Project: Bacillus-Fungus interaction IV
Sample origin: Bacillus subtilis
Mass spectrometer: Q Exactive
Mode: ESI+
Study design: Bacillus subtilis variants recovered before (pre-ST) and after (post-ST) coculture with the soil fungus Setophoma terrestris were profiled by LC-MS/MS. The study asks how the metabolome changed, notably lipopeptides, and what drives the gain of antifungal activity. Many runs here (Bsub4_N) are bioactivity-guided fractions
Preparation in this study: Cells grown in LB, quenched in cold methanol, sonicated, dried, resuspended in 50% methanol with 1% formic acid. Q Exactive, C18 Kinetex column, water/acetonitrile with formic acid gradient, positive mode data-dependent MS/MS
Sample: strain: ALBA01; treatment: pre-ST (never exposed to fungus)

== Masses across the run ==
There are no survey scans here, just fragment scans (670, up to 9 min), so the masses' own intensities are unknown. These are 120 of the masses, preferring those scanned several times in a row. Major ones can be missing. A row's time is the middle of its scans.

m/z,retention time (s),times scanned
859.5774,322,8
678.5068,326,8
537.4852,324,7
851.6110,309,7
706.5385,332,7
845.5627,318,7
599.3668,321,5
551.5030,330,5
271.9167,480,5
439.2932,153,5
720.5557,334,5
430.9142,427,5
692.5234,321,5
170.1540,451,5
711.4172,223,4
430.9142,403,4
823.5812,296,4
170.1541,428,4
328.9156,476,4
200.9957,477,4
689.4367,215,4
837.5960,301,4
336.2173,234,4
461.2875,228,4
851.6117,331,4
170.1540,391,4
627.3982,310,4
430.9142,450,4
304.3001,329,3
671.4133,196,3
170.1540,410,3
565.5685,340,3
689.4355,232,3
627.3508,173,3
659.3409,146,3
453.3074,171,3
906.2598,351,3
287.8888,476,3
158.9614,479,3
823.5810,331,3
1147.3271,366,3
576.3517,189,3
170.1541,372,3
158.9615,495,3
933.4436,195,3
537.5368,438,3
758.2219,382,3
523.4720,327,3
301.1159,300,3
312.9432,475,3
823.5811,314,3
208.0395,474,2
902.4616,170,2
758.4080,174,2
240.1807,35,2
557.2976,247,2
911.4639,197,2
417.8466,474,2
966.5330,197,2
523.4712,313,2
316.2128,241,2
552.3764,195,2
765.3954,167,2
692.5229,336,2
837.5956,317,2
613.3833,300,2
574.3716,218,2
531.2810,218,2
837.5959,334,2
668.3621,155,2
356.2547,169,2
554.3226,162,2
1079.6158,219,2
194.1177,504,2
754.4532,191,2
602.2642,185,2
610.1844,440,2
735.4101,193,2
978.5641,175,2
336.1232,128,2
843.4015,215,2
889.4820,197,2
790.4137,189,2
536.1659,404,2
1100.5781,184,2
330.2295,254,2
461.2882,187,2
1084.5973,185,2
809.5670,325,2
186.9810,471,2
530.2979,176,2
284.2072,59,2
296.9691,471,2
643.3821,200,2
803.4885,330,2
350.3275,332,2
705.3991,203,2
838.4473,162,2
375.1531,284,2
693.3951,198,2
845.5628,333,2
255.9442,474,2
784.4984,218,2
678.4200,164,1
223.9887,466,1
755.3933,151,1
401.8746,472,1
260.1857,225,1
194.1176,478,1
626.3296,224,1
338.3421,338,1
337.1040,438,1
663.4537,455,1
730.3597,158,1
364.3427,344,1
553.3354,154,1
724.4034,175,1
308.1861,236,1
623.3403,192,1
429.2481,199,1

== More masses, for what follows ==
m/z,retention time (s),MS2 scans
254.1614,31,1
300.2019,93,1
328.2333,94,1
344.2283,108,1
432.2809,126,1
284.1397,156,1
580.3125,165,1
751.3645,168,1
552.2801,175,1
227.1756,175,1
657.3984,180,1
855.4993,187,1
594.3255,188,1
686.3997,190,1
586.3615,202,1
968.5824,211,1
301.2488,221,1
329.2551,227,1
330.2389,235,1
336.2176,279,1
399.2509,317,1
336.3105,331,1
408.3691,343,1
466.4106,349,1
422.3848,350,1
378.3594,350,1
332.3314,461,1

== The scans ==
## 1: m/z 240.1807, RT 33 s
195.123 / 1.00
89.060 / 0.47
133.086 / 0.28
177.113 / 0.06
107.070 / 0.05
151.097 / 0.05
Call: [M+NH4]+ of C10H22O5, probably 3,6,9,12-Tetraoxatetradecan-1-ol, CCOCCOCCOCCOCCO. Likely class: Organooxygen compounds.
Peak assignments: 195.123 = C8H19O5+ (loss of C2H7N); 177.113 = C8H17O4+; 151.097 = C6H15O4+ (loss of C4H11NO); 107.070 = C4H11O3+ (loss of C6H15NO2); 89.060 = C4H9O2+
Structure candidates for C10H22O5 [M+NH4]+, most likely first: 73% 3,6,9,12-Tetraoxatetradecan-1-ol, CCOCCOCCOCCOCCO; 27% other

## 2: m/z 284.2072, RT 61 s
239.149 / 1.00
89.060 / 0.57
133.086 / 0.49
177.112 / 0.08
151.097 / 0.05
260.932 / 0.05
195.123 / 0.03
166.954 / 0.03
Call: Tentatively 3,6,9,12,15-Pentaoxaheptadecan-1-ol, CCOCCOCCOCCOCCOCCO (C12H26O6, [M+NH4]+). Likely class: Organooxygen compounds.
Peak assignments: 239.149 = C10H23O6+ (loss of C2H7N); 151.097 = C6H15O4+ (loss of C6H15NO2); 133.086 = C6H13O3+; 89.060 = C4H9O2+
Structure candidates for C12H26O6 [M+NH4]+, most likely first: 54% 3,6,9,12,15-Pentaoxaheptadecan-1-ol, CCOCCOCCOCCOCCOCCO; 46% other

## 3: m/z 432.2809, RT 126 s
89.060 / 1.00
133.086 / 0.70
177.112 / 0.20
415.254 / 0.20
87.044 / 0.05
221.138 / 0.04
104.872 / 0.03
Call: [M+NH4]+ of C18H38O10, probably Nonaethylene glycol, OCCOCCOCCOCCOCCOCCOCCOCCOCCO. Likely class: Organooxygen compounds.
Peak assignments: 415.254 = C18H39O10+ (loss of NH3); 177.112 = C8H17O4+; 133.086 = C6H13O3+; 89.060 = C4H9O2+; 87.044 = C4H7O2+
Structure candidates for C18H38O10 [M+NH4]+, most likely first: 88% Nonaethylene glycol, OCCOCCOCCOCCOCCOCCOCCOCCOCCO; 12% other

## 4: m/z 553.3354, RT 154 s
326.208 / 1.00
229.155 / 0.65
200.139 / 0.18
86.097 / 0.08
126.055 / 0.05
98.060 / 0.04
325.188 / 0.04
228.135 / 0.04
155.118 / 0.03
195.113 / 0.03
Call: Tentatively CCC(C)C(NC(=O)C(N)CC(N)=O)C(=O)N1CCCC1C(=O)N1CCCC1C(=O)NC(CC(C)C)C(=O)O or a related isomer (C26H44N6O7, [M+H]+). Likely class: Polypeptides.
Peak assignments: 326.208 = C16H28N3O4+; 229.155 = C11H21N2O3+; 200.139 = C9H18N3O2+; 126.055 = C6H8NO2+; 98.060 = C5H8NO+; 86.097 = C5H12N+

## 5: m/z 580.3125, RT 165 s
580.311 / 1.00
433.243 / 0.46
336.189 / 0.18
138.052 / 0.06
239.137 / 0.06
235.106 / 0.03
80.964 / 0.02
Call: Likely CC(C)C(N)C(=O)NC(C(=O)N1CCCC1C(=O)N1CCCC1C(=O)NC(Cc1ccccc1)C(=O)O)C(C)C or a close isomer (C29H43N5O6, [M+Na]+). Likely class: Polypeptides.
Peak assignments: 580.311 = C29H43N5NaO6+ precursor; 433.243 = C20H34N4NaO5+ (loss of C9H9NO); 336.189 = C15H27N3NaO4+; 239.137 = C10H20N2NaO3+; 235.106 = C10H16N2NaO3+; 138.052 = C5H9NNaO2+

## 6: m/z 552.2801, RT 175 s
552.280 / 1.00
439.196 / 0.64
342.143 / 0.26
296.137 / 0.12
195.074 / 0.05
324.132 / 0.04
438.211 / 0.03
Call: Tentatively CC(C)CC(NC(=O)C1CCCN1C(=O)C(Cc1ccccc1)NC(=O)C1CCCN1C(=O)CN)C(=O)O or a related isomer (C27H39N5O6, [M+Na]+). Likely class: Polypeptides.
Peak assignments: 552.280 = C27H39N5NaO6+ precursor; 439.196 = C21H28N4NaO5+ (loss of C6H11NO); 438.211 = C21H29N5NaO4+ (loss of C6H10O2); 342.143 = C16H21N3NaO4+; 324.132 = C16H19N3NaO3+; 296.137 = C15H19N3NaO2+; 195.074 = C7H12N2NaO3+

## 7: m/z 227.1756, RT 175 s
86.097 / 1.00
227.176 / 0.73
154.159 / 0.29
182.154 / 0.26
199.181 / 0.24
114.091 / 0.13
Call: Tentatively Cyclo(L-leucyl-leucyl), CC(C)CC1NC(=O)C(CC(C)C)NC1=O or a related isomer (C12H22N2O2, [M+H]+). Likely class: Carboxylic acids and derivatives.
Peak assignments: 227.176 = C12H23N2O2+ precursor; 199.181 = C11H23N2O+ (loss of CO); 182.154 = C11H20NO+ (loss of CH3NO); 154.159 = C10H20N+ (loss of C2H3NO2); 114.091 = C6H12NO+ (loss of C6H11NO); 86.097 = C5H12N+ (loss of C7H11NO2)

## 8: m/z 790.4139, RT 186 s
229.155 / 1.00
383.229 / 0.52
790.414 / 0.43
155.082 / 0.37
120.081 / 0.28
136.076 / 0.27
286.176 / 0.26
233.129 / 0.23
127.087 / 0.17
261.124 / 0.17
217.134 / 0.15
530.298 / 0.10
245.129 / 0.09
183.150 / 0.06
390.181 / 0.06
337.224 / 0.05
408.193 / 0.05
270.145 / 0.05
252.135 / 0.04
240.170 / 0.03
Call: Likely CCC(C)C(NC(=O)C1CCCN1C(=O)CNC(=O)C1CCCN1C(=O)C(Cc1ccccc1)NC(=O)C1CCCN1C(=O)C(N)Cc1ccc(O)cc1)C(=O)O or a close isomer (C41H55N7O9, [M+H]+).
Peak assignments: 790.414 = C41H56N7O9+ precursor; 530.298 = C27H40N5O6+; 390.181 = C23H24N3O3+; 337.224 = C17H29N4O3+; 286.176 = C13H24N3O4+; 270.145 = C12H20N3O4+; 261.124 = C14H17N2O3+; 252.135 = C12H18N3O3+; 245.129 = C14H17N2O2+; 233.129 = C13H17N2O2+; 229.155 = C11H21N2O3+; 217.134 = C13H17N2O+; 183.150 = C10H19N2O+; 155.082 = C7H11N2O2+; 136.076 = C8H10NO+; 127.087 = C6H11N2O+; 120.081 = C8H10N+

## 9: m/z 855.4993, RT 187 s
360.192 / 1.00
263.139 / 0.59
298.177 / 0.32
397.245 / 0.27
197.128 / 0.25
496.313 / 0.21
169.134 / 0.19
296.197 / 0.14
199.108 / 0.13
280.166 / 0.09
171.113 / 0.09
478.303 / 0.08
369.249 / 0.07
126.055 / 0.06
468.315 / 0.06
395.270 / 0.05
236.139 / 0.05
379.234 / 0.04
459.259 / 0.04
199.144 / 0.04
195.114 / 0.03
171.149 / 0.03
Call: Tentatively CC(C)C(NC(=O)C(NC(=O)C1CCCN1C(=O)C(N)C(C)O)C(C)C)C(=O)NC(C(=O)N1CCCC1C(=O)N1CCCC1C(=O)NC(Cc1ccccc1)C(=O)O)C(C)C or a related isomer (C43H66N8O10, [M+H]+). Likely class: Polypeptides.
Peak assignments: 478.303 = C24H40N5O5+; 468.315 = C18H42N7O7+; 395.270 = C25H35N2O2+; 369.249 = C17H37O8+; 360.192 = C19H26N3O4+; 298.177 = C14H24N3O4+; 296.197 = C15H26N3O3+; 280.166 = C14H22N3O3+; 263.139 = C14H19N2O3+; 236.139 = C12H18N3O2+; 199.108 = C9H15N2O3+; 197.128 = C10H17N2O2+; 171.113 = C8H15N2O2+; 169.134 = C9H17N2O+; 126.055 = C6H8NO2+

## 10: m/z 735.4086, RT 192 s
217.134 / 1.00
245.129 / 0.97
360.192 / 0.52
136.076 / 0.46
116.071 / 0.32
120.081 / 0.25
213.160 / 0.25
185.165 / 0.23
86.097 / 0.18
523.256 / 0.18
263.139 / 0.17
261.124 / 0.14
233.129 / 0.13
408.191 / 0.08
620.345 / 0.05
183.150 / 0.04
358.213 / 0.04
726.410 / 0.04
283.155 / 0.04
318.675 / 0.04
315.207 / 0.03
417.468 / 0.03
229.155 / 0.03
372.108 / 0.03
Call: Tentatively CC(C)CC(N)C(=O)NC(C(=O)NC(Cc1ccc(O)cc1)C(=O)N1CCCC1C(=O)NC(Cc1ccccc1)C(=O)N1CCCC1C(=O)O)C(C)C or a related isomer (C39H54N6O8, [M+H]+). Likely class: Polypeptides.
Peak assignments: 620.345 = C34H46N5O6+ (loss of C5H9NO2); 523.256 = C28H35N4O6+; 360.192 = C19H26N3O4+; 263.139 = C14H19N2O3+; 261.124 = C14H17N2O3+; 245.129 = C14H17N2O2+; 233.129 = C13H17N2O2+; 217.134 = C13H17N2O+; 213.160 = C11H21N2O2+; 185.165 = C10H21N2O+; 136.076 = C8H10NO+; 120.081 = C8H10N+; 116.071 = C5H10NO2+; 86.097 = C5H12N+

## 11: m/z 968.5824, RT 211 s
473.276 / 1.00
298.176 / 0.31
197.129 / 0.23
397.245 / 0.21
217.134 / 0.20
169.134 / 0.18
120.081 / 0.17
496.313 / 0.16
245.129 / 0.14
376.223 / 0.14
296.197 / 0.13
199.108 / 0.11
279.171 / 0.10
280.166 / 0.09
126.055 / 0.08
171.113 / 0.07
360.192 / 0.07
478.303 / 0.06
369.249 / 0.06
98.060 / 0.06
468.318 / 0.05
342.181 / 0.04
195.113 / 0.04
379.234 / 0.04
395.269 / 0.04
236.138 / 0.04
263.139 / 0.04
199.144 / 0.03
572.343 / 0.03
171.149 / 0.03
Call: Tentatively CC(C)CC(NC(=O)C(Cc1ccccc1)NC(=O)C1CCCN1C(=O)C1CCCN1C(=O)C(NC(=O)C(NC(=O)C(NC(=O)C1CCCN1C(=O)C(N)C(C)O)C(C)C)C(C)C)C(C)C)C(=O)O or a related isomer (C49H77N9O11, [M+H]+). Likely class: Polypeptides.
Peak assignments: 376.223 = C20H30N3O4+; 360.192 = C19H26N3O4+; 342.181 = C19H24N3O3+; 298.176 = C14H24N3O4+; 296.197 = C15H26N3O3+; 280.166 = C14H22N3O3+; 279.171 = C15H23N2O3+; 245.129 = C14H17N2O2+; 217.134 = C13H17N2O+; 199.108 = C9H15N2O3+; 197.129 = C10H17N2O2+; 195.113 = C10H15N2O2+; 171.113 = C8H15N2O2+; 169.134 = C9H17N2O+; 126.055 = C6H8NO2+; 120.081 = C8H10N+; 98.060 = C5H8NO+
Structure candidates for C49H77N9O11 [M+H]+, most likely first: 29% CC(C)CC(NC(=O)C(Cc1ccccc1)NC(=O)C1CCCN1C(=O)C1CCCN1C(=O)C(NC(=O)C(NC(=O)C(NC(=O)C1CCCN1C(=O)C(N)C(C)O)C(C)C)C(C)C)C(C)C)C(=O)O; 71% other

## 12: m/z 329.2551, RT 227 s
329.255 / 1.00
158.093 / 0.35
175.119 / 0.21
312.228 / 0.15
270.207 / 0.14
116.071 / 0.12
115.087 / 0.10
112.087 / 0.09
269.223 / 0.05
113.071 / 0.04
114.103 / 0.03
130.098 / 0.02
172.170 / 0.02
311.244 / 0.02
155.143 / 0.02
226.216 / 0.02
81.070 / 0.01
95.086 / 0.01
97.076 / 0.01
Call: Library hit: C10:0 N-Acyl Arginine; C16H32N4O3; [M+H]+; CCCCCCCCCC(=O)NC(CCCN=C(N)N)C(=O)O.
Peak assignments: 329.255 = C16H33N4O3+ precursor; 312.228 = C16H30N3O3+ (loss of NH3); 311.244 = C16H31N4O2+ (loss of H2O); 270.207 = C15H28NO3+ (loss of CH5N3); 269.223 = C15H29N2O2+ (loss of CH4N2O); 226.216 = C14H28NO+ (loss of C2H5N3O2); 175.119 = C6H15N4O2+ (loss of C10H18O); 172.170 = C10H22NO+ (loss of C6H11N3O2); 158.093 = C6H12N3O2+ (loss of C10H21NO); 155.143 = C10H19O+ (loss of C6H14N4O2); 130.098 = C5H12N3O+ (loss of C11H21NO2); 116.071 = C5H10NO2+; 115.087 = C5H11N2O+; 114.103 = C5H12N3+; 113.071 = C5H9N2O+; 112.087 = C5H10N3+; 97.076 = C5H9N2+; 95.086 = C7H11+; 81.070 = C6H9+

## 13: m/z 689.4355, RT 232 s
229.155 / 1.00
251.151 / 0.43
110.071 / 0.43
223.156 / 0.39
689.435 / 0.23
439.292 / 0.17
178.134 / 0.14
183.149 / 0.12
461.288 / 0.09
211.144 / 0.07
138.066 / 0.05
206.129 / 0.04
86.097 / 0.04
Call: Tentatively CC(C)CC(NC(=O)C1CCCN1C(=O)C(CC(C)C)NC(=O)C1CCCN1C(=O)C(CC(C)C)NC(=O)C(N)Cc1cnc[nH]1)C(=O)O or a related isomer (C34H56N8O7, [M+H]+).
Peak assignments: 689.435 = C34H57N8O7+ precursor; 461.288 = C23H37N6O4+; 251.151 = C12H19N4O2+; 229.155 = C11H21N2O3+; 223.156 = C11H19N4O+; 211.144 = C11H19N2O2+; 183.149 = C10H19N2O+; 178.134 = C10H16N3+; 138.066 = C6H8N3O+; 110.071 = C5H8N3+
Structure candidates for C34H56N8O7 [M+H]+, most likely first: 19% CC(C)CC(NC(=O)C1CCCN1C(=O)C(CC(C)C)NC(=O)C1CCCN1C(=O)C(CC(C)C)NC(=O)C(N)Cc1cnc[nH]1)C(=O)O; 4% CC(C)CC(N)C(=O)NC(Cc1cnc[nH]1)C(=O)NC(CC(C)C)C(=O)N1CCCC1C(=O)NC(CC(C)C)C(=O)N1CCCC1C(=O)O; 77% other

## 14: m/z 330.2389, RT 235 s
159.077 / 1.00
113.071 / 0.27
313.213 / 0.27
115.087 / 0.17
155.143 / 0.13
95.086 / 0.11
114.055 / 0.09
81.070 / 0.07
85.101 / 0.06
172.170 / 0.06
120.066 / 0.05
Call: C16H31N3O4, [M+H]+, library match (level 2). SMILES CCCCCCCCCC(=O)NC(CCCNC(N)=O)C(=O)O No standard was run, so an isomer is possible.
Peak assignments: 313.213 = C16H29N2O4+ (loss of NH3); 172.170 = C10H22NO+ (loss of C6H10N2O3); 159.077 = C6H11N2O3+ (loss of C10H21NO); 155.143 = C10H19O+ (loss of C6H13N3O3); 115.087 = C5H11N2O+; 114.055 = C5H8NO2+; 113.071 = C5H9N2O+; 95.086 = C7H11+; 85.101 = C6H13+; 81.070 = C6H9+

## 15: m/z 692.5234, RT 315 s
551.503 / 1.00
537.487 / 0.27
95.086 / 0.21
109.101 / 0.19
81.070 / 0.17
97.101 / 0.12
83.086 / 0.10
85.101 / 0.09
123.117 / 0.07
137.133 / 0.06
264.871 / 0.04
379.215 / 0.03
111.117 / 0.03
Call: phosphatidylethanolamine; PE 32:0; C37H74NO8P; [M+H]+.
Peak assignments: 551.503 = C35H67O4+ (loss of C2H8NO4P); 537.487 = C34H65O4+ (loss of C3H10NO4P); 137.133 = C10H17+; 123.117 = C9H15+; 109.101 = C8H13+; 97.101 = C7H13+; 95.086 = C7H11+; 85.101 = C6H13+; 83.086 = C6H11+; 81.070 = C6H9+

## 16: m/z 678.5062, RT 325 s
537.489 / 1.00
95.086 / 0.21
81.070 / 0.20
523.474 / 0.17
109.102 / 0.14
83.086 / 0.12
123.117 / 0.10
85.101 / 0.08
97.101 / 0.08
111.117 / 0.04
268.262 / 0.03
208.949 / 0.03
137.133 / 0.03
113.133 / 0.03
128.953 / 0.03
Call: [M+H]+ of PE 31:0, C36H72NO8P (rule-based lipid annotation). Only the total of carbons and double bonds is known.
Peak assignments: 537.489 = C34H65O4+ (loss of C2H8NO4P); 523.474 = C33H63O4+ (loss of C3H10NO4P); 123.117 = C9H15+; 111.117 = C8H15+; 109.102 = C8H13+; 97.101 = C7H13+; 95.086 = C7H11+; 85.101 = C6H13+; 83.086 = C6H11+; 81.070 = C6H9+

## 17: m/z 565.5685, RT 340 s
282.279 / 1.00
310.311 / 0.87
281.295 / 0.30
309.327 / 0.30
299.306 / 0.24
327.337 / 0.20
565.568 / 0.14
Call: Tentatively N-[2-(hexadecanoylamino)ethyl]octadecanamide, CCCCCCCCCCCCCCCCCC(=O)NCCNC(=O)CCCCCCCCCCCCCCC or a related isomer (C36H72N2O2, [M+H]+). Likely class: Fatty Acyls.
Peak assignments: 565.568 = C36H73N2O2+ precursor; 327.337 = C20H43N2O+; 310.311 = C20H40NO+; 309.327 = C20H41N2+; 299.306 = C18H39N2O+; 282.279 = C18H36NO+; 281.295 = C18H37N2+
Structure candidates for C36H72N2O2 [M+H]+, most likely first: 43% N-[2-(hexadecanoylamino)ethyl]octadecanamide, CCCCCCCCCCCCCCCCCC(=O)NCCNC(=O)CCCCCCCCCCCCCCC; 57% other

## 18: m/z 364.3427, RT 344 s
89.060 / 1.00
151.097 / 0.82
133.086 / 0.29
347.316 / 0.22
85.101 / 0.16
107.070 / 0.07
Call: Tentatively 2-[2-(2-tetradecoxyethoxy)ethoxy]ethanol, CCCCCCCCCCCCCCOCCOCCOCCO or a related isomer (C20H42O4, [M+NH4]+). Likely class: Organooxygen compounds.
Peak assignments: 347.316 = C20H43O4+ (loss of NH3); 151.097 = C6H15O4+; 107.070 = C4H11O3+; 85.101 = C6H13+

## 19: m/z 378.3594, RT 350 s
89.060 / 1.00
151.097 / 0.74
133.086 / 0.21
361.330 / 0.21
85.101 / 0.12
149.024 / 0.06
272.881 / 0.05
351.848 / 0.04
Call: Tentatively 2-[2-(2-pentadecoxyethoxy)ethoxy]ethanol, CCCCCCCCCCCCCCCOCCOCCOCCO or a related isomer (C21H44O4, [M+NH4]+). Likely class: Organooxygen compounds.
Peak assignments: 151.097 = C6H15O4+; 85.101 = C6H13+

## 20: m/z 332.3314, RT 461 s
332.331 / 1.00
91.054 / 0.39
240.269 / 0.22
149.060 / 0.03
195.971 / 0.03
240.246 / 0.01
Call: [M]+ of C23H42N: Benzyl-dimethyl-tetradecylammonium, CCCCCCCCCCCCCC[N+](C)(C)Cc1ccccc1, or an isomer much like it. Likely class: Benzene and substituted derivatives.
Peak assignments: 332.331 = C23H42N+ precursor; 240.269 = C16H34N+ (loss of C7H8); 91.054 = C7H7+

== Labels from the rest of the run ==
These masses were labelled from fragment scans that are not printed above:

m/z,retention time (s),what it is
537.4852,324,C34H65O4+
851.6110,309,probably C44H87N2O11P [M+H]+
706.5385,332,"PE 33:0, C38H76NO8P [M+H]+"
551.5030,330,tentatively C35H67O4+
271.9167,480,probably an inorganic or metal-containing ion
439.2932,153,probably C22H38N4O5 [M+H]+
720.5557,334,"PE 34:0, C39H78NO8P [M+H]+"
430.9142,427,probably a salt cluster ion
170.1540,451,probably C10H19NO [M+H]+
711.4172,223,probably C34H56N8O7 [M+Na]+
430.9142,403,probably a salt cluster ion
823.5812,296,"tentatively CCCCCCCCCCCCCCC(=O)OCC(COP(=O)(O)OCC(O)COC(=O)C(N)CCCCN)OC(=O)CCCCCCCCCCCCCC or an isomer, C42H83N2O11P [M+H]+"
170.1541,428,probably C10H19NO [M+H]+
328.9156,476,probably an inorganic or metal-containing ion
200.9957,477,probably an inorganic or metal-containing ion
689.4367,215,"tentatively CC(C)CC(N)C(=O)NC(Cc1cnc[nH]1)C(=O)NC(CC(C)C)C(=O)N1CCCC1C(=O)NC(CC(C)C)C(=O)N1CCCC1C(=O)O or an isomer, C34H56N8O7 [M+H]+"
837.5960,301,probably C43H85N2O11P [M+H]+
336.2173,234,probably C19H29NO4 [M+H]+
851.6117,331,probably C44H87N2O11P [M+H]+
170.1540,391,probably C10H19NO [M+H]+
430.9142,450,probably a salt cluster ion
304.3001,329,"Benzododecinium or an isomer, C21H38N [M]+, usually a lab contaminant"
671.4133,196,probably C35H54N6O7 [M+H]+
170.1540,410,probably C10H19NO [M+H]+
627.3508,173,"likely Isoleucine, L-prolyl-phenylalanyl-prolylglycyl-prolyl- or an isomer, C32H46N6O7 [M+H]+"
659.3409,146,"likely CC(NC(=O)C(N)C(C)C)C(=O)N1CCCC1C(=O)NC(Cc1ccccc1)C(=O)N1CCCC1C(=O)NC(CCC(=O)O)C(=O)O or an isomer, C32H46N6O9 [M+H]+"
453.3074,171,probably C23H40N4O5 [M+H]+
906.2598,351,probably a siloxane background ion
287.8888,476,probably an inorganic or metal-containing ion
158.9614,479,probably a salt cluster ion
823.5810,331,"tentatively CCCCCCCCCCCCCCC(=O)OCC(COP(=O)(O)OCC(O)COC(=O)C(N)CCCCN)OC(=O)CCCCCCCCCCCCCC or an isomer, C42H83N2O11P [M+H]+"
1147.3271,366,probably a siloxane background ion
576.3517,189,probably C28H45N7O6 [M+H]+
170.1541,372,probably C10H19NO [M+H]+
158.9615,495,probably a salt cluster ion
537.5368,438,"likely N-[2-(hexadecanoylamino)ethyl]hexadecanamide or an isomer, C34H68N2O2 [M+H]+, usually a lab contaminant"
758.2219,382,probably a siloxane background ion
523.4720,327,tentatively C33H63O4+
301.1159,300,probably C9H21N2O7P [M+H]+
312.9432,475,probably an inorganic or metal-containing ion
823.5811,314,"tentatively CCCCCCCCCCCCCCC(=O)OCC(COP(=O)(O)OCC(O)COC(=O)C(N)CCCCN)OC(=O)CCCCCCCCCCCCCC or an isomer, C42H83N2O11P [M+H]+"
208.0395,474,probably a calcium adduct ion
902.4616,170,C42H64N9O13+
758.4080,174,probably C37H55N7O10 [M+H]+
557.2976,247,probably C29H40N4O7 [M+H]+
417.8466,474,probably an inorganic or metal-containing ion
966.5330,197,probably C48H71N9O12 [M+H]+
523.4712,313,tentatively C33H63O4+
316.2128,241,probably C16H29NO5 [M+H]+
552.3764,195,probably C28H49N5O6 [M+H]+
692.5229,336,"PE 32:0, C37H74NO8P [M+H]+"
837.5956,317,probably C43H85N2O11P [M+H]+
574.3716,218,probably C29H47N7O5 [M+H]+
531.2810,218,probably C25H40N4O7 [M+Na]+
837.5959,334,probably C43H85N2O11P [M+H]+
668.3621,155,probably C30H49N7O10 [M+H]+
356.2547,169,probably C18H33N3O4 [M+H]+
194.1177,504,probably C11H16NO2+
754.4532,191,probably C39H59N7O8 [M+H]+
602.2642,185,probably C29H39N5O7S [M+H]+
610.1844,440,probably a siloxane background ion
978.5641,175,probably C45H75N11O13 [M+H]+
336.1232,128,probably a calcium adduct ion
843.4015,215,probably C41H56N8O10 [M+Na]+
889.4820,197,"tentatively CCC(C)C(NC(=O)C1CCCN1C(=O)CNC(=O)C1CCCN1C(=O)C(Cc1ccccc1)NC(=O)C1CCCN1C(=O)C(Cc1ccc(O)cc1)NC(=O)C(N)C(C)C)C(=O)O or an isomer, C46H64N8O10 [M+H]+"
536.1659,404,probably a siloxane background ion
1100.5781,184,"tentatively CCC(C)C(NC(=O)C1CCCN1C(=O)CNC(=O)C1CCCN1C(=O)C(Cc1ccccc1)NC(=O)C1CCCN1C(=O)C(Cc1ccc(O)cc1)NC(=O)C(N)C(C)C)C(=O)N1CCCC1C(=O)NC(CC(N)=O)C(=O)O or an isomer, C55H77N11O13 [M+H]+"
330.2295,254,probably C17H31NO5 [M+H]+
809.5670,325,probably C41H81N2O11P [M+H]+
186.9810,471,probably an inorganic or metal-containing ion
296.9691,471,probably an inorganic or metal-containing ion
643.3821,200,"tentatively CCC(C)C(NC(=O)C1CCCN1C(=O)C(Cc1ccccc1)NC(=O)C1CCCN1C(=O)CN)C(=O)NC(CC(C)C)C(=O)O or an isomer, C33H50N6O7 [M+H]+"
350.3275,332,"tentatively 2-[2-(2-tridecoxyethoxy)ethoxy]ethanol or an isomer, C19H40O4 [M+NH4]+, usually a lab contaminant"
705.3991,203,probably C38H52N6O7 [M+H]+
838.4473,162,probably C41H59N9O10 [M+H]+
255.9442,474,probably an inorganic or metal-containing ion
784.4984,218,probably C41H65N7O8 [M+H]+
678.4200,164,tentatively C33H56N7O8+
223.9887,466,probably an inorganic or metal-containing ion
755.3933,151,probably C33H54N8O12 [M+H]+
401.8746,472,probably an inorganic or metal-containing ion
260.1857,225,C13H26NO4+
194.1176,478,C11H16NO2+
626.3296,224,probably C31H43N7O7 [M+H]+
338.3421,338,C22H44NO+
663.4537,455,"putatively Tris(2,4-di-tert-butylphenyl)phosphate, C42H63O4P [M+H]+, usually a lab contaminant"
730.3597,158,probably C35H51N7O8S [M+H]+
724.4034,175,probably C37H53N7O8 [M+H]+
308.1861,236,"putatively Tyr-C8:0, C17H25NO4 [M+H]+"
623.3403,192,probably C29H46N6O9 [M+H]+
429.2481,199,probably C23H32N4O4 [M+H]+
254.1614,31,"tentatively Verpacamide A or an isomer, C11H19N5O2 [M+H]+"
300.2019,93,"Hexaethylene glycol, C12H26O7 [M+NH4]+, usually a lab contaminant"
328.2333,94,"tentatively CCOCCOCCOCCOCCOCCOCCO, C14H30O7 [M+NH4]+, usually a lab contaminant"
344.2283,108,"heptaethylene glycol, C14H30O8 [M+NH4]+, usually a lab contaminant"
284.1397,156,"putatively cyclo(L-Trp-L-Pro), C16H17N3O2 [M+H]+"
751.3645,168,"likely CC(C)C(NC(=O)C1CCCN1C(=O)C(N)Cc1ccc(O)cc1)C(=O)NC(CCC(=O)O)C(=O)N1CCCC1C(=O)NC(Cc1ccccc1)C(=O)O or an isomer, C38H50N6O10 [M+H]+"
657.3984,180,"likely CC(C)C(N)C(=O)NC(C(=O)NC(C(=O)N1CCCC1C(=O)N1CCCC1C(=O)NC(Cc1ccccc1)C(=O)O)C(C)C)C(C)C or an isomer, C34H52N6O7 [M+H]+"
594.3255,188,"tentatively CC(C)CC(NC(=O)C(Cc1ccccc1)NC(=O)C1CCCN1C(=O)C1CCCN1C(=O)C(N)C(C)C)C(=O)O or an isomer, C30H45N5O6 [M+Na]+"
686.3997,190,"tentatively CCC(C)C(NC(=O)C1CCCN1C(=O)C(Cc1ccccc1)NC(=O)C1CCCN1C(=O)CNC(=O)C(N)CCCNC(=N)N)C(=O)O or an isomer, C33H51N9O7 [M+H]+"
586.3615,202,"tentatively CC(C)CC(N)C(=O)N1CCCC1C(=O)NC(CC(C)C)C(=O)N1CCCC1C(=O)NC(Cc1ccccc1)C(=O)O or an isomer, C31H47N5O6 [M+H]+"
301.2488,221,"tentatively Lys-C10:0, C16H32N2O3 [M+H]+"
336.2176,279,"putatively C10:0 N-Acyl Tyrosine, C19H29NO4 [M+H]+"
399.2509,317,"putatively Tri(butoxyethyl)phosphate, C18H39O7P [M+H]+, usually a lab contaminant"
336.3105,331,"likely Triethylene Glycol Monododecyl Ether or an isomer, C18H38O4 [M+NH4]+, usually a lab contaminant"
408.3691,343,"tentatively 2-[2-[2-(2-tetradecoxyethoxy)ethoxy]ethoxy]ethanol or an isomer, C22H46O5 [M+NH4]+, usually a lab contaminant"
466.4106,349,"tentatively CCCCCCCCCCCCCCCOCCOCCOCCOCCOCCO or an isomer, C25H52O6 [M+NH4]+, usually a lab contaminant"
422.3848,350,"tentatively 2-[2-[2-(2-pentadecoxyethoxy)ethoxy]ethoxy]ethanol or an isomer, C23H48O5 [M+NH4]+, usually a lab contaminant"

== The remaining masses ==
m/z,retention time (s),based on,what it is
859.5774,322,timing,probably [M+Na]+ of the molecule that gives 837.5956 (C43H85N2O11P)
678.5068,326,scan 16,"PE 31:0, C36H72NO8P [M+H]+"
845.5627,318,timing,probably [M+Na]+ of the molecule that gives 823.5811 (C42H83N2O11P)
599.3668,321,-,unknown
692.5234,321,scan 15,"PE 32:0, C37H74NO8P [M+H]+"
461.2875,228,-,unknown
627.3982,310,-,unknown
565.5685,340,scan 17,"tentatively N-[2-(hexadecanoylamino)ethyl]octadecanamide or an isomer, C36H72N2O2 [M+H]+, usually a lab contaminant"
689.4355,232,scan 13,"tentatively CC(C)CC(NC(=O)C1CCCN1C(=O)C(CC(C)C)NC(=O)C1CCCN1C(=O)C(CC(C)C)NC(=O)C(N)Cc1cnc[nH]1)C(=O)O or an isomer, C34H56N8O7 [M+H]+"
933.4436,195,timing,probably [M+2Na-H]+ of the molecule that gives 889.4820 (C46H64N8O10)
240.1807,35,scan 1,"likely 3,6,9,12-Tetraoxatetradecan-1-ol, C10H22O5 [M+NH4]+, usually a lab contaminant"
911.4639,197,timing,probably [M+Na]+ of the molecule that gives 889.4820 (C46H64N8O10)
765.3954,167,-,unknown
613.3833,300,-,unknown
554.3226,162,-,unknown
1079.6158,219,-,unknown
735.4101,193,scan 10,"tentatively CC(C)CC(N)C(=O)NC(C(=O)NC(Cc1ccc(O)cc1)C(=O)N1CCCC1C(=O)NC(Cc1ccccc1)C(=O)N1CCCC1C(=O)O)C(C)C or an isomer, C39H54N6O8 [M+H]+"
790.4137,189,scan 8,"likely CCC(C)C(NC(=O)C1CCCN1C(=O)CNC(=O)C1CCCN1C(=O)C(Cc1ccccc1)NC(=O)C1CCCN1C(=O)C(N)Cc1ccc(O)cc1)C(=O)O or an isomer, C41H55N7O9 [M+H]+"
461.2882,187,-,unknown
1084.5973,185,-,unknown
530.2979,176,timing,probably [M+H]+ of the molecule that gives 552.2801 (C27H39N5O6)
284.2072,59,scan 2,"tentatively 3,6,9,12,15-Pentaoxaheptadecan-1-ol, C12H26O6 [M+NH4]+, usually a lab contaminant"
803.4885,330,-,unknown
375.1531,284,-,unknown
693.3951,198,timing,probably [M+Na]+ of the molecule that gives 671.4133 (C35H54N6O7)
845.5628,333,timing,probably [M+Na]+ of the molecule that gives 823.5810 (C42H83N2O11P)
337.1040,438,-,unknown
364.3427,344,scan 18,"tentatively 2-[2-(2-tetradecoxyethoxy)ethoxy]ethanol or an isomer, C20H42O4 [M+NH4]+, usually a lab contaminant"
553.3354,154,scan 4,"tentatively CCC(C)C(NC(=O)C(N)CC(N)=O)C(=O)N1CCCC1C(=O)N1CCCC1C(=O)NC(CC(C)C)C(=O)O or an isomer, C26H44N6O7 [M+H]+"
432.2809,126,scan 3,"likely Nonaethylene glycol, C18H38O10 [M+NH4]+, usually a lab contaminant"
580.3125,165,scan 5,"likely CC(C)C(N)C(=O)NC(C(=O)N1CCCC1C(=O)N1CCCC1C(=O)NC(Cc1ccccc1)C(=O)O)C(C)C or an isomer, C29H43N5O6 [M+Na]+"
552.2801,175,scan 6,"tentatively CC(C)CC(NC(=O)C1CCCN1C(=O)C(Cc1ccccc1)NC(=O)C1CCCN1C(=O)CN)C(=O)O or an isomer, C27H39N5O6 [M+Na]+"
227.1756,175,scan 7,"tentatively Cyclo(L-leucyl-leucyl) or an isomer, C12H22N2O2 [M+H]+"
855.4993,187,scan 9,"tentatively CC(C)C(NC(=O)C(NC(=O)C1CCCN1C(=O)C(N)C(C)O)C(C)C)C(=O)NC(C(=O)N1CCCC1C(=O)N1CCCC1C(=O)NC(Cc1ccccc1)C(=O)O)C(C)C or an isomer, C43H66N8O10 [M+H]+"
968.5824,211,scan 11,"tentatively CC(C)CC(NC(=O)C(Cc1ccccc1)NC(=O)C1CCCN1C(=O)C1CCCN1C(=O)C(NC(=O)C(NC(=O)C(NC(=O)C1CCCN1C(=O)C(N)C(C)O)C(C)C)C(C)C)C(C)C)C(=O)O or an isomer, C49H77N9O11 [M+H]+"
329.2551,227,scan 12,"putatively C10:0 N-Acyl Arginine, C16H32N4O3 [M+H]+"
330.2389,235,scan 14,"putatively CCCCCCCCCC(=O)NC(CCCNC(N)=O)C(=O)O, C16H31N3O4 [M+H]+"
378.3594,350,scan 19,"tentatively 2-[2-(2-pentadecoxyethoxy)ethoxy]ethanol or an isomer, C21H44O4 [M+NH4]+, usually a lab contaminant"
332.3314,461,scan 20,"Benzyl-dimethyl-tetradecylammonium or an isomer, C23H42N [M]+, usually a lab contaminant"

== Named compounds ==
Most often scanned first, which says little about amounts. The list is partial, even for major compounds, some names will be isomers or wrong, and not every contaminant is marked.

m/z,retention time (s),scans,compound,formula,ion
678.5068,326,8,PE 31:0,C36H72NO8P,[M+H]+
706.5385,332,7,PE 33:0,C38H76NO8P,[M+H]+
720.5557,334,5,PE 34:0,C39H78NO8P,[M+H]+
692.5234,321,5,PE 32:0,C37H74NO8P,[M+H]+
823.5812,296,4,tentatively CCCCCCCCCCCCCCC(=O)OCC(COP(=O)(O)OCC(O)COC(=O)C(N)CCCCN)OC(=O)CCCCCCCCCCCCCC or an isomer,C42H83N2O11P,[M+H]+
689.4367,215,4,tentatively CC(C)CC(N)C(=O)NC(Cc1cnc[nH]1)C(=O)NC(CC(C)C)C(=O)N1CCCC1C(=O)NC(CC(C)C)C(=O)N1CCCC1C(=O)O or an isomer,C34H56N8O7,[M+H]+
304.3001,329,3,"Benzododecinium or an isomer, usually a lab contaminant",C21H38N,[M]+
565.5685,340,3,"tentatively N-[2-(hexadecanoylamino)ethyl]octadecanamide or an isomer, usually a lab contaminant",C36H72N2O2,[M+H]+
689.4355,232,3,tentatively CC(C)CC(NC(=O)C1CCCN1C(=O)C(CC(C)C)NC(=O)C1CCCN1C(=O)C(CC(C)C)NC(=O)C(N)Cc1cnc[nH]1)C(=O)O or an isomer,C34H56N8O7,[M+H]+
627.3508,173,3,"likely Isoleucine, L-prolyl-phenylalanyl-prolylglycyl-prolyl- or an isomer",C32H46N6O7,[M+H]+
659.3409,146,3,likely CC(NC(=O)C(N)C(C)C)C(=O)N1CCCC1C(=O)NC(Cc1ccccc1)C(=O)N1CCCC1C(=O)NC(CCC(=O)O)C(=O)O or an isomer,C32H46N6O9,[M+H]+
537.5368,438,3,"likely N-[2-(hexadecanoylamino)ethyl]hexadecanamide or an isomer, usually a lab contaminant",C34H68N2O2,[M+H]+
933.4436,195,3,tentatively CCC(C)C(NC(=O)C1CCCN1C(=O)CNC(=O)C1CCCN1C(=O)C(Cc1ccccc1)NC(=O)C1CCCN1C(=O)C(Cc1ccc(O)cc1)NC(=O)C(N)C(C)C)C(=O)O or an isomer,C46H64N8O10,probably [M+2Na-H]+
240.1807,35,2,"likely 3,6,9,12-Tetraoxatetradecan-1-ol, usually a lab contaminant",C10H22O5,[M+NH4]+
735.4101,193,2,tentatively CC(C)CC(N)C(=O)NC(C(=O)NC(Cc1ccc(O)cc1)C(=O)N1CCCC1C(=O)NC(Cc1ccccc1)C(=O)N1CCCC1C(=O)O)C(C)C or an isomer,C39H54N6O8,[M+H]+
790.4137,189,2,likely CCC(C)C(NC(=O)C1CCCN1C(=O)CNC(=O)C1CCCN1C(=O)C(Cc1ccccc1)NC(=O)C1CCCN1C(=O)C(N)Cc1ccc(O)cc1)C(=O)O or an isomer,C41H55N7O9,[M+H]+
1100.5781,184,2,tentatively CCC(C)C(NC(=O)C1CCCN1C(=O)CNC(=O)C1CCCN1C(=O)C(Cc1ccccc1)NC(=O)C1CCCN1C(=O)C(Cc1ccc(O)cc1)NC(=O)C(N)C(C)C)C(=O)N1CCCC1C(=O)NC(CC(N)=O)C(=O)O or an isomer,C55H77N11O13,[M+H]+
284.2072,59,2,"tentatively 3,6,9,12,15-Pentaoxaheptadecan-1-ol, usually a lab contaminant",C12H26O6,[M+NH4]+
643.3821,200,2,tentatively CCC(C)C(NC(=O)C1CCCN1C(=O)C(Cc1ccccc1)NC(=O)C1CCCN1C(=O)CN)C(=O)NC(CC(C)C)C(=O)O or an isomer,C33H50N6O7,[M+H]+
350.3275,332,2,"tentatively 2-[2-(2-tridecoxyethoxy)ethoxy]ethanol or an isomer, usually a lab contaminant",C19H40O4,[M+NH4]+
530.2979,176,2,tentatively CC(C)CC(NC(=O)C1CCCN1C(=O)C(Cc1ccccc1)NC(=O)C1CCCN1C(=O)CN)C(=O)O or an isomer,C27H39N5O6,probably [M+H]+
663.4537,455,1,"putatively Tris(2,4-di-tert-butylphenyl)phosphate, usually a lab contaminant",C42H63O4P,[M+H]+
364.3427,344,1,"tentatively 2-[2-(2-tetradecoxyethoxy)ethoxy]ethanol or an isomer, usually a lab contaminant",C20H42O4,[M+NH4]+
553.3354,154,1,tentatively CCC(C)C(NC(=O)C(N)CC(N)=O)C(=O)N1CCCC1C(=O)N1CCCC1C(=O)NC(CC(C)C)C(=O)O or an isomer,C26H44N6O7,[M+H]+
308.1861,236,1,putatively Tyr-C8:0,C17H25NO4,[M+H]+
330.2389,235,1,putatively CCCCCCCCCC(=O)NC(CCCNC(N)=O)C(=O)O,C16H31N3O4,[M+H]+
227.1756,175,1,tentatively Cyclo(L-leucyl-leucyl) or an isomer,C12H22N2O2,[M+H]+
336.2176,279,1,putatively C10:0 N-Acyl Tyrosine,C19H29NO4,[M+H]+
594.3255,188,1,tentatively CC(C)CC(NC(=O)C(Cc1ccccc1)NC(=O)C1CCCN1C(=O)C1CCCN1C(=O)C(N)C(C)C)C(=O)O or an isomer,C30H45N5O6,[M+Na]+
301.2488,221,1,tentatively Lys-C10:0,C16H32N2O3,[M+H]+
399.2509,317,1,"putatively Tri(butoxyethyl)phosphate, usually a lab contaminant",C18H39O7P,[M+H]+
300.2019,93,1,"Hexaethylene glycol, usually a lab contaminant",C12H26O7,[M+NH4]+
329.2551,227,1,putatively C10:0 N-Acyl Arginine,C16H32N4O3,[M+H]+
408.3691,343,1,"tentatively 2-[2-[2-(2-tetradecoxyethoxy)ethoxy]ethoxy]ethanol or an isomer, usually a lab contaminant",C22H46O5,[M+NH4]+
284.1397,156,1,putatively cyclo(L-Trp-L-Pro),C16H17N3O2,[M+H]+
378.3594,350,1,"tentatively 2-[2-(2-pentadecoxyethoxy)ethoxy]ethanol or an isomer, usually a lab contaminant",C21H44O4,[M+NH4]+
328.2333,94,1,"tentatively CCOCCOCCOCCOCCOCCOCCO, usually a lab contaminant",C14H30O7,[M+NH4]+
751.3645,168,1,likely CC(C)C(NC(=O)C1CCCN1C(=O)C(N)Cc1ccc(O)cc1)C(=O)NC(CCC(=O)O)C(=O)N1CCCC1C(=O)NC(Cc1ccccc1)C(=O)O or an isomer,C38H50N6O10,[M+H]+
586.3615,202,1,tentatively CC(C)CC(N)C(=O)N1CCCC1C(=O)NC(CC(C)C)C(=O)N1CCCC1C(=O)NC(Cc1ccccc1)C(=O)O or an isomer,C31H47N5O6,[M+H]+
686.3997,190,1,tentatively CCC(C)C(NC(=O)C1CCCN1C(=O)C(Cc1ccccc1)NC(=O)C1CCCN1C(=O)CNC(=O)C(N)CCCNC(=N)N)C(=O)O or an isomer,C33H51N9O7,[M+H]+
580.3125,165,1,likely CC(C)C(N)C(=O)NC(C(=O)N1CCCC1C(=O)N1CCCC1C(=O)NC(Cc1ccccc1)C(=O)O)C(C)C or an isomer,C29H43N5O6,[M+Na]+
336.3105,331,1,"likely Triethylene Glycol Monododecyl Ether or an isomer, usually a lab contaminant",C18H38O4,[M+NH4]+
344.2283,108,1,"heptaethylene glycol, usually a lab contaminant",C14H30O8,[M+NH4]+
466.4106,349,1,"tentatively CCCCCCCCCCCCCCCOCCOCCOCCOCCOCCO or an isomer, usually a lab contaminant",C25H52O6,[M+NH4]+
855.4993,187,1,tentatively CC(C)C(NC(=O)C(NC(=O)C1CCCN1C(=O)C(N)C(C)O)C(C)C)C(=O)NC(C(=O)N1CCCC1C(=O)N1CCCC1C(=O)NC(Cc1ccccc1)C(=O)O)C(C)C or an isomer,C43H66N8O10,[M+H]+
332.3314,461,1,"Benzyl-dimethyl-tetradecylammonium or an isomer, usually a lab contaminant",C23H42N,[M]+
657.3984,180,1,likely CC(C)C(N)C(=O)NC(C(=O)NC(C(=O)N1CCCC1C(=O)N1CCCC1C(=O)NC(Cc1ccccc1)C(=O)O)C(C)C)C(C)C or an isomer,C34H52N6O7,[M+H]+
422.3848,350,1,"tentatively 2-[2-[2-(2-pentadecoxyethoxy)ethoxy]ethoxy]ethanol or an isomer, usually a lab contaminant",C23H48O5,[M+NH4]+
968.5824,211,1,tentatively CC(C)CC(NC(=O)C(Cc1ccccc1)NC(=O)C1CCCN1C(=O)C1CCCN1C(=O)C(NC(=O)C(NC(=O)C(NC(=O)C1CCCN1C(=O)C(N)C(C)O)C(C)C)C(C)C)C(C)C)C(=O)O or an isomer,C49H77N9O11,[M+H]+
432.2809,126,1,"likely Nonaethylene glycol, usually a lab contaminant",C18H38O10,[M+NH4]+
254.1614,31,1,tentatively Verpacamide A or an isomer,C11H19N5O2,[M+H]+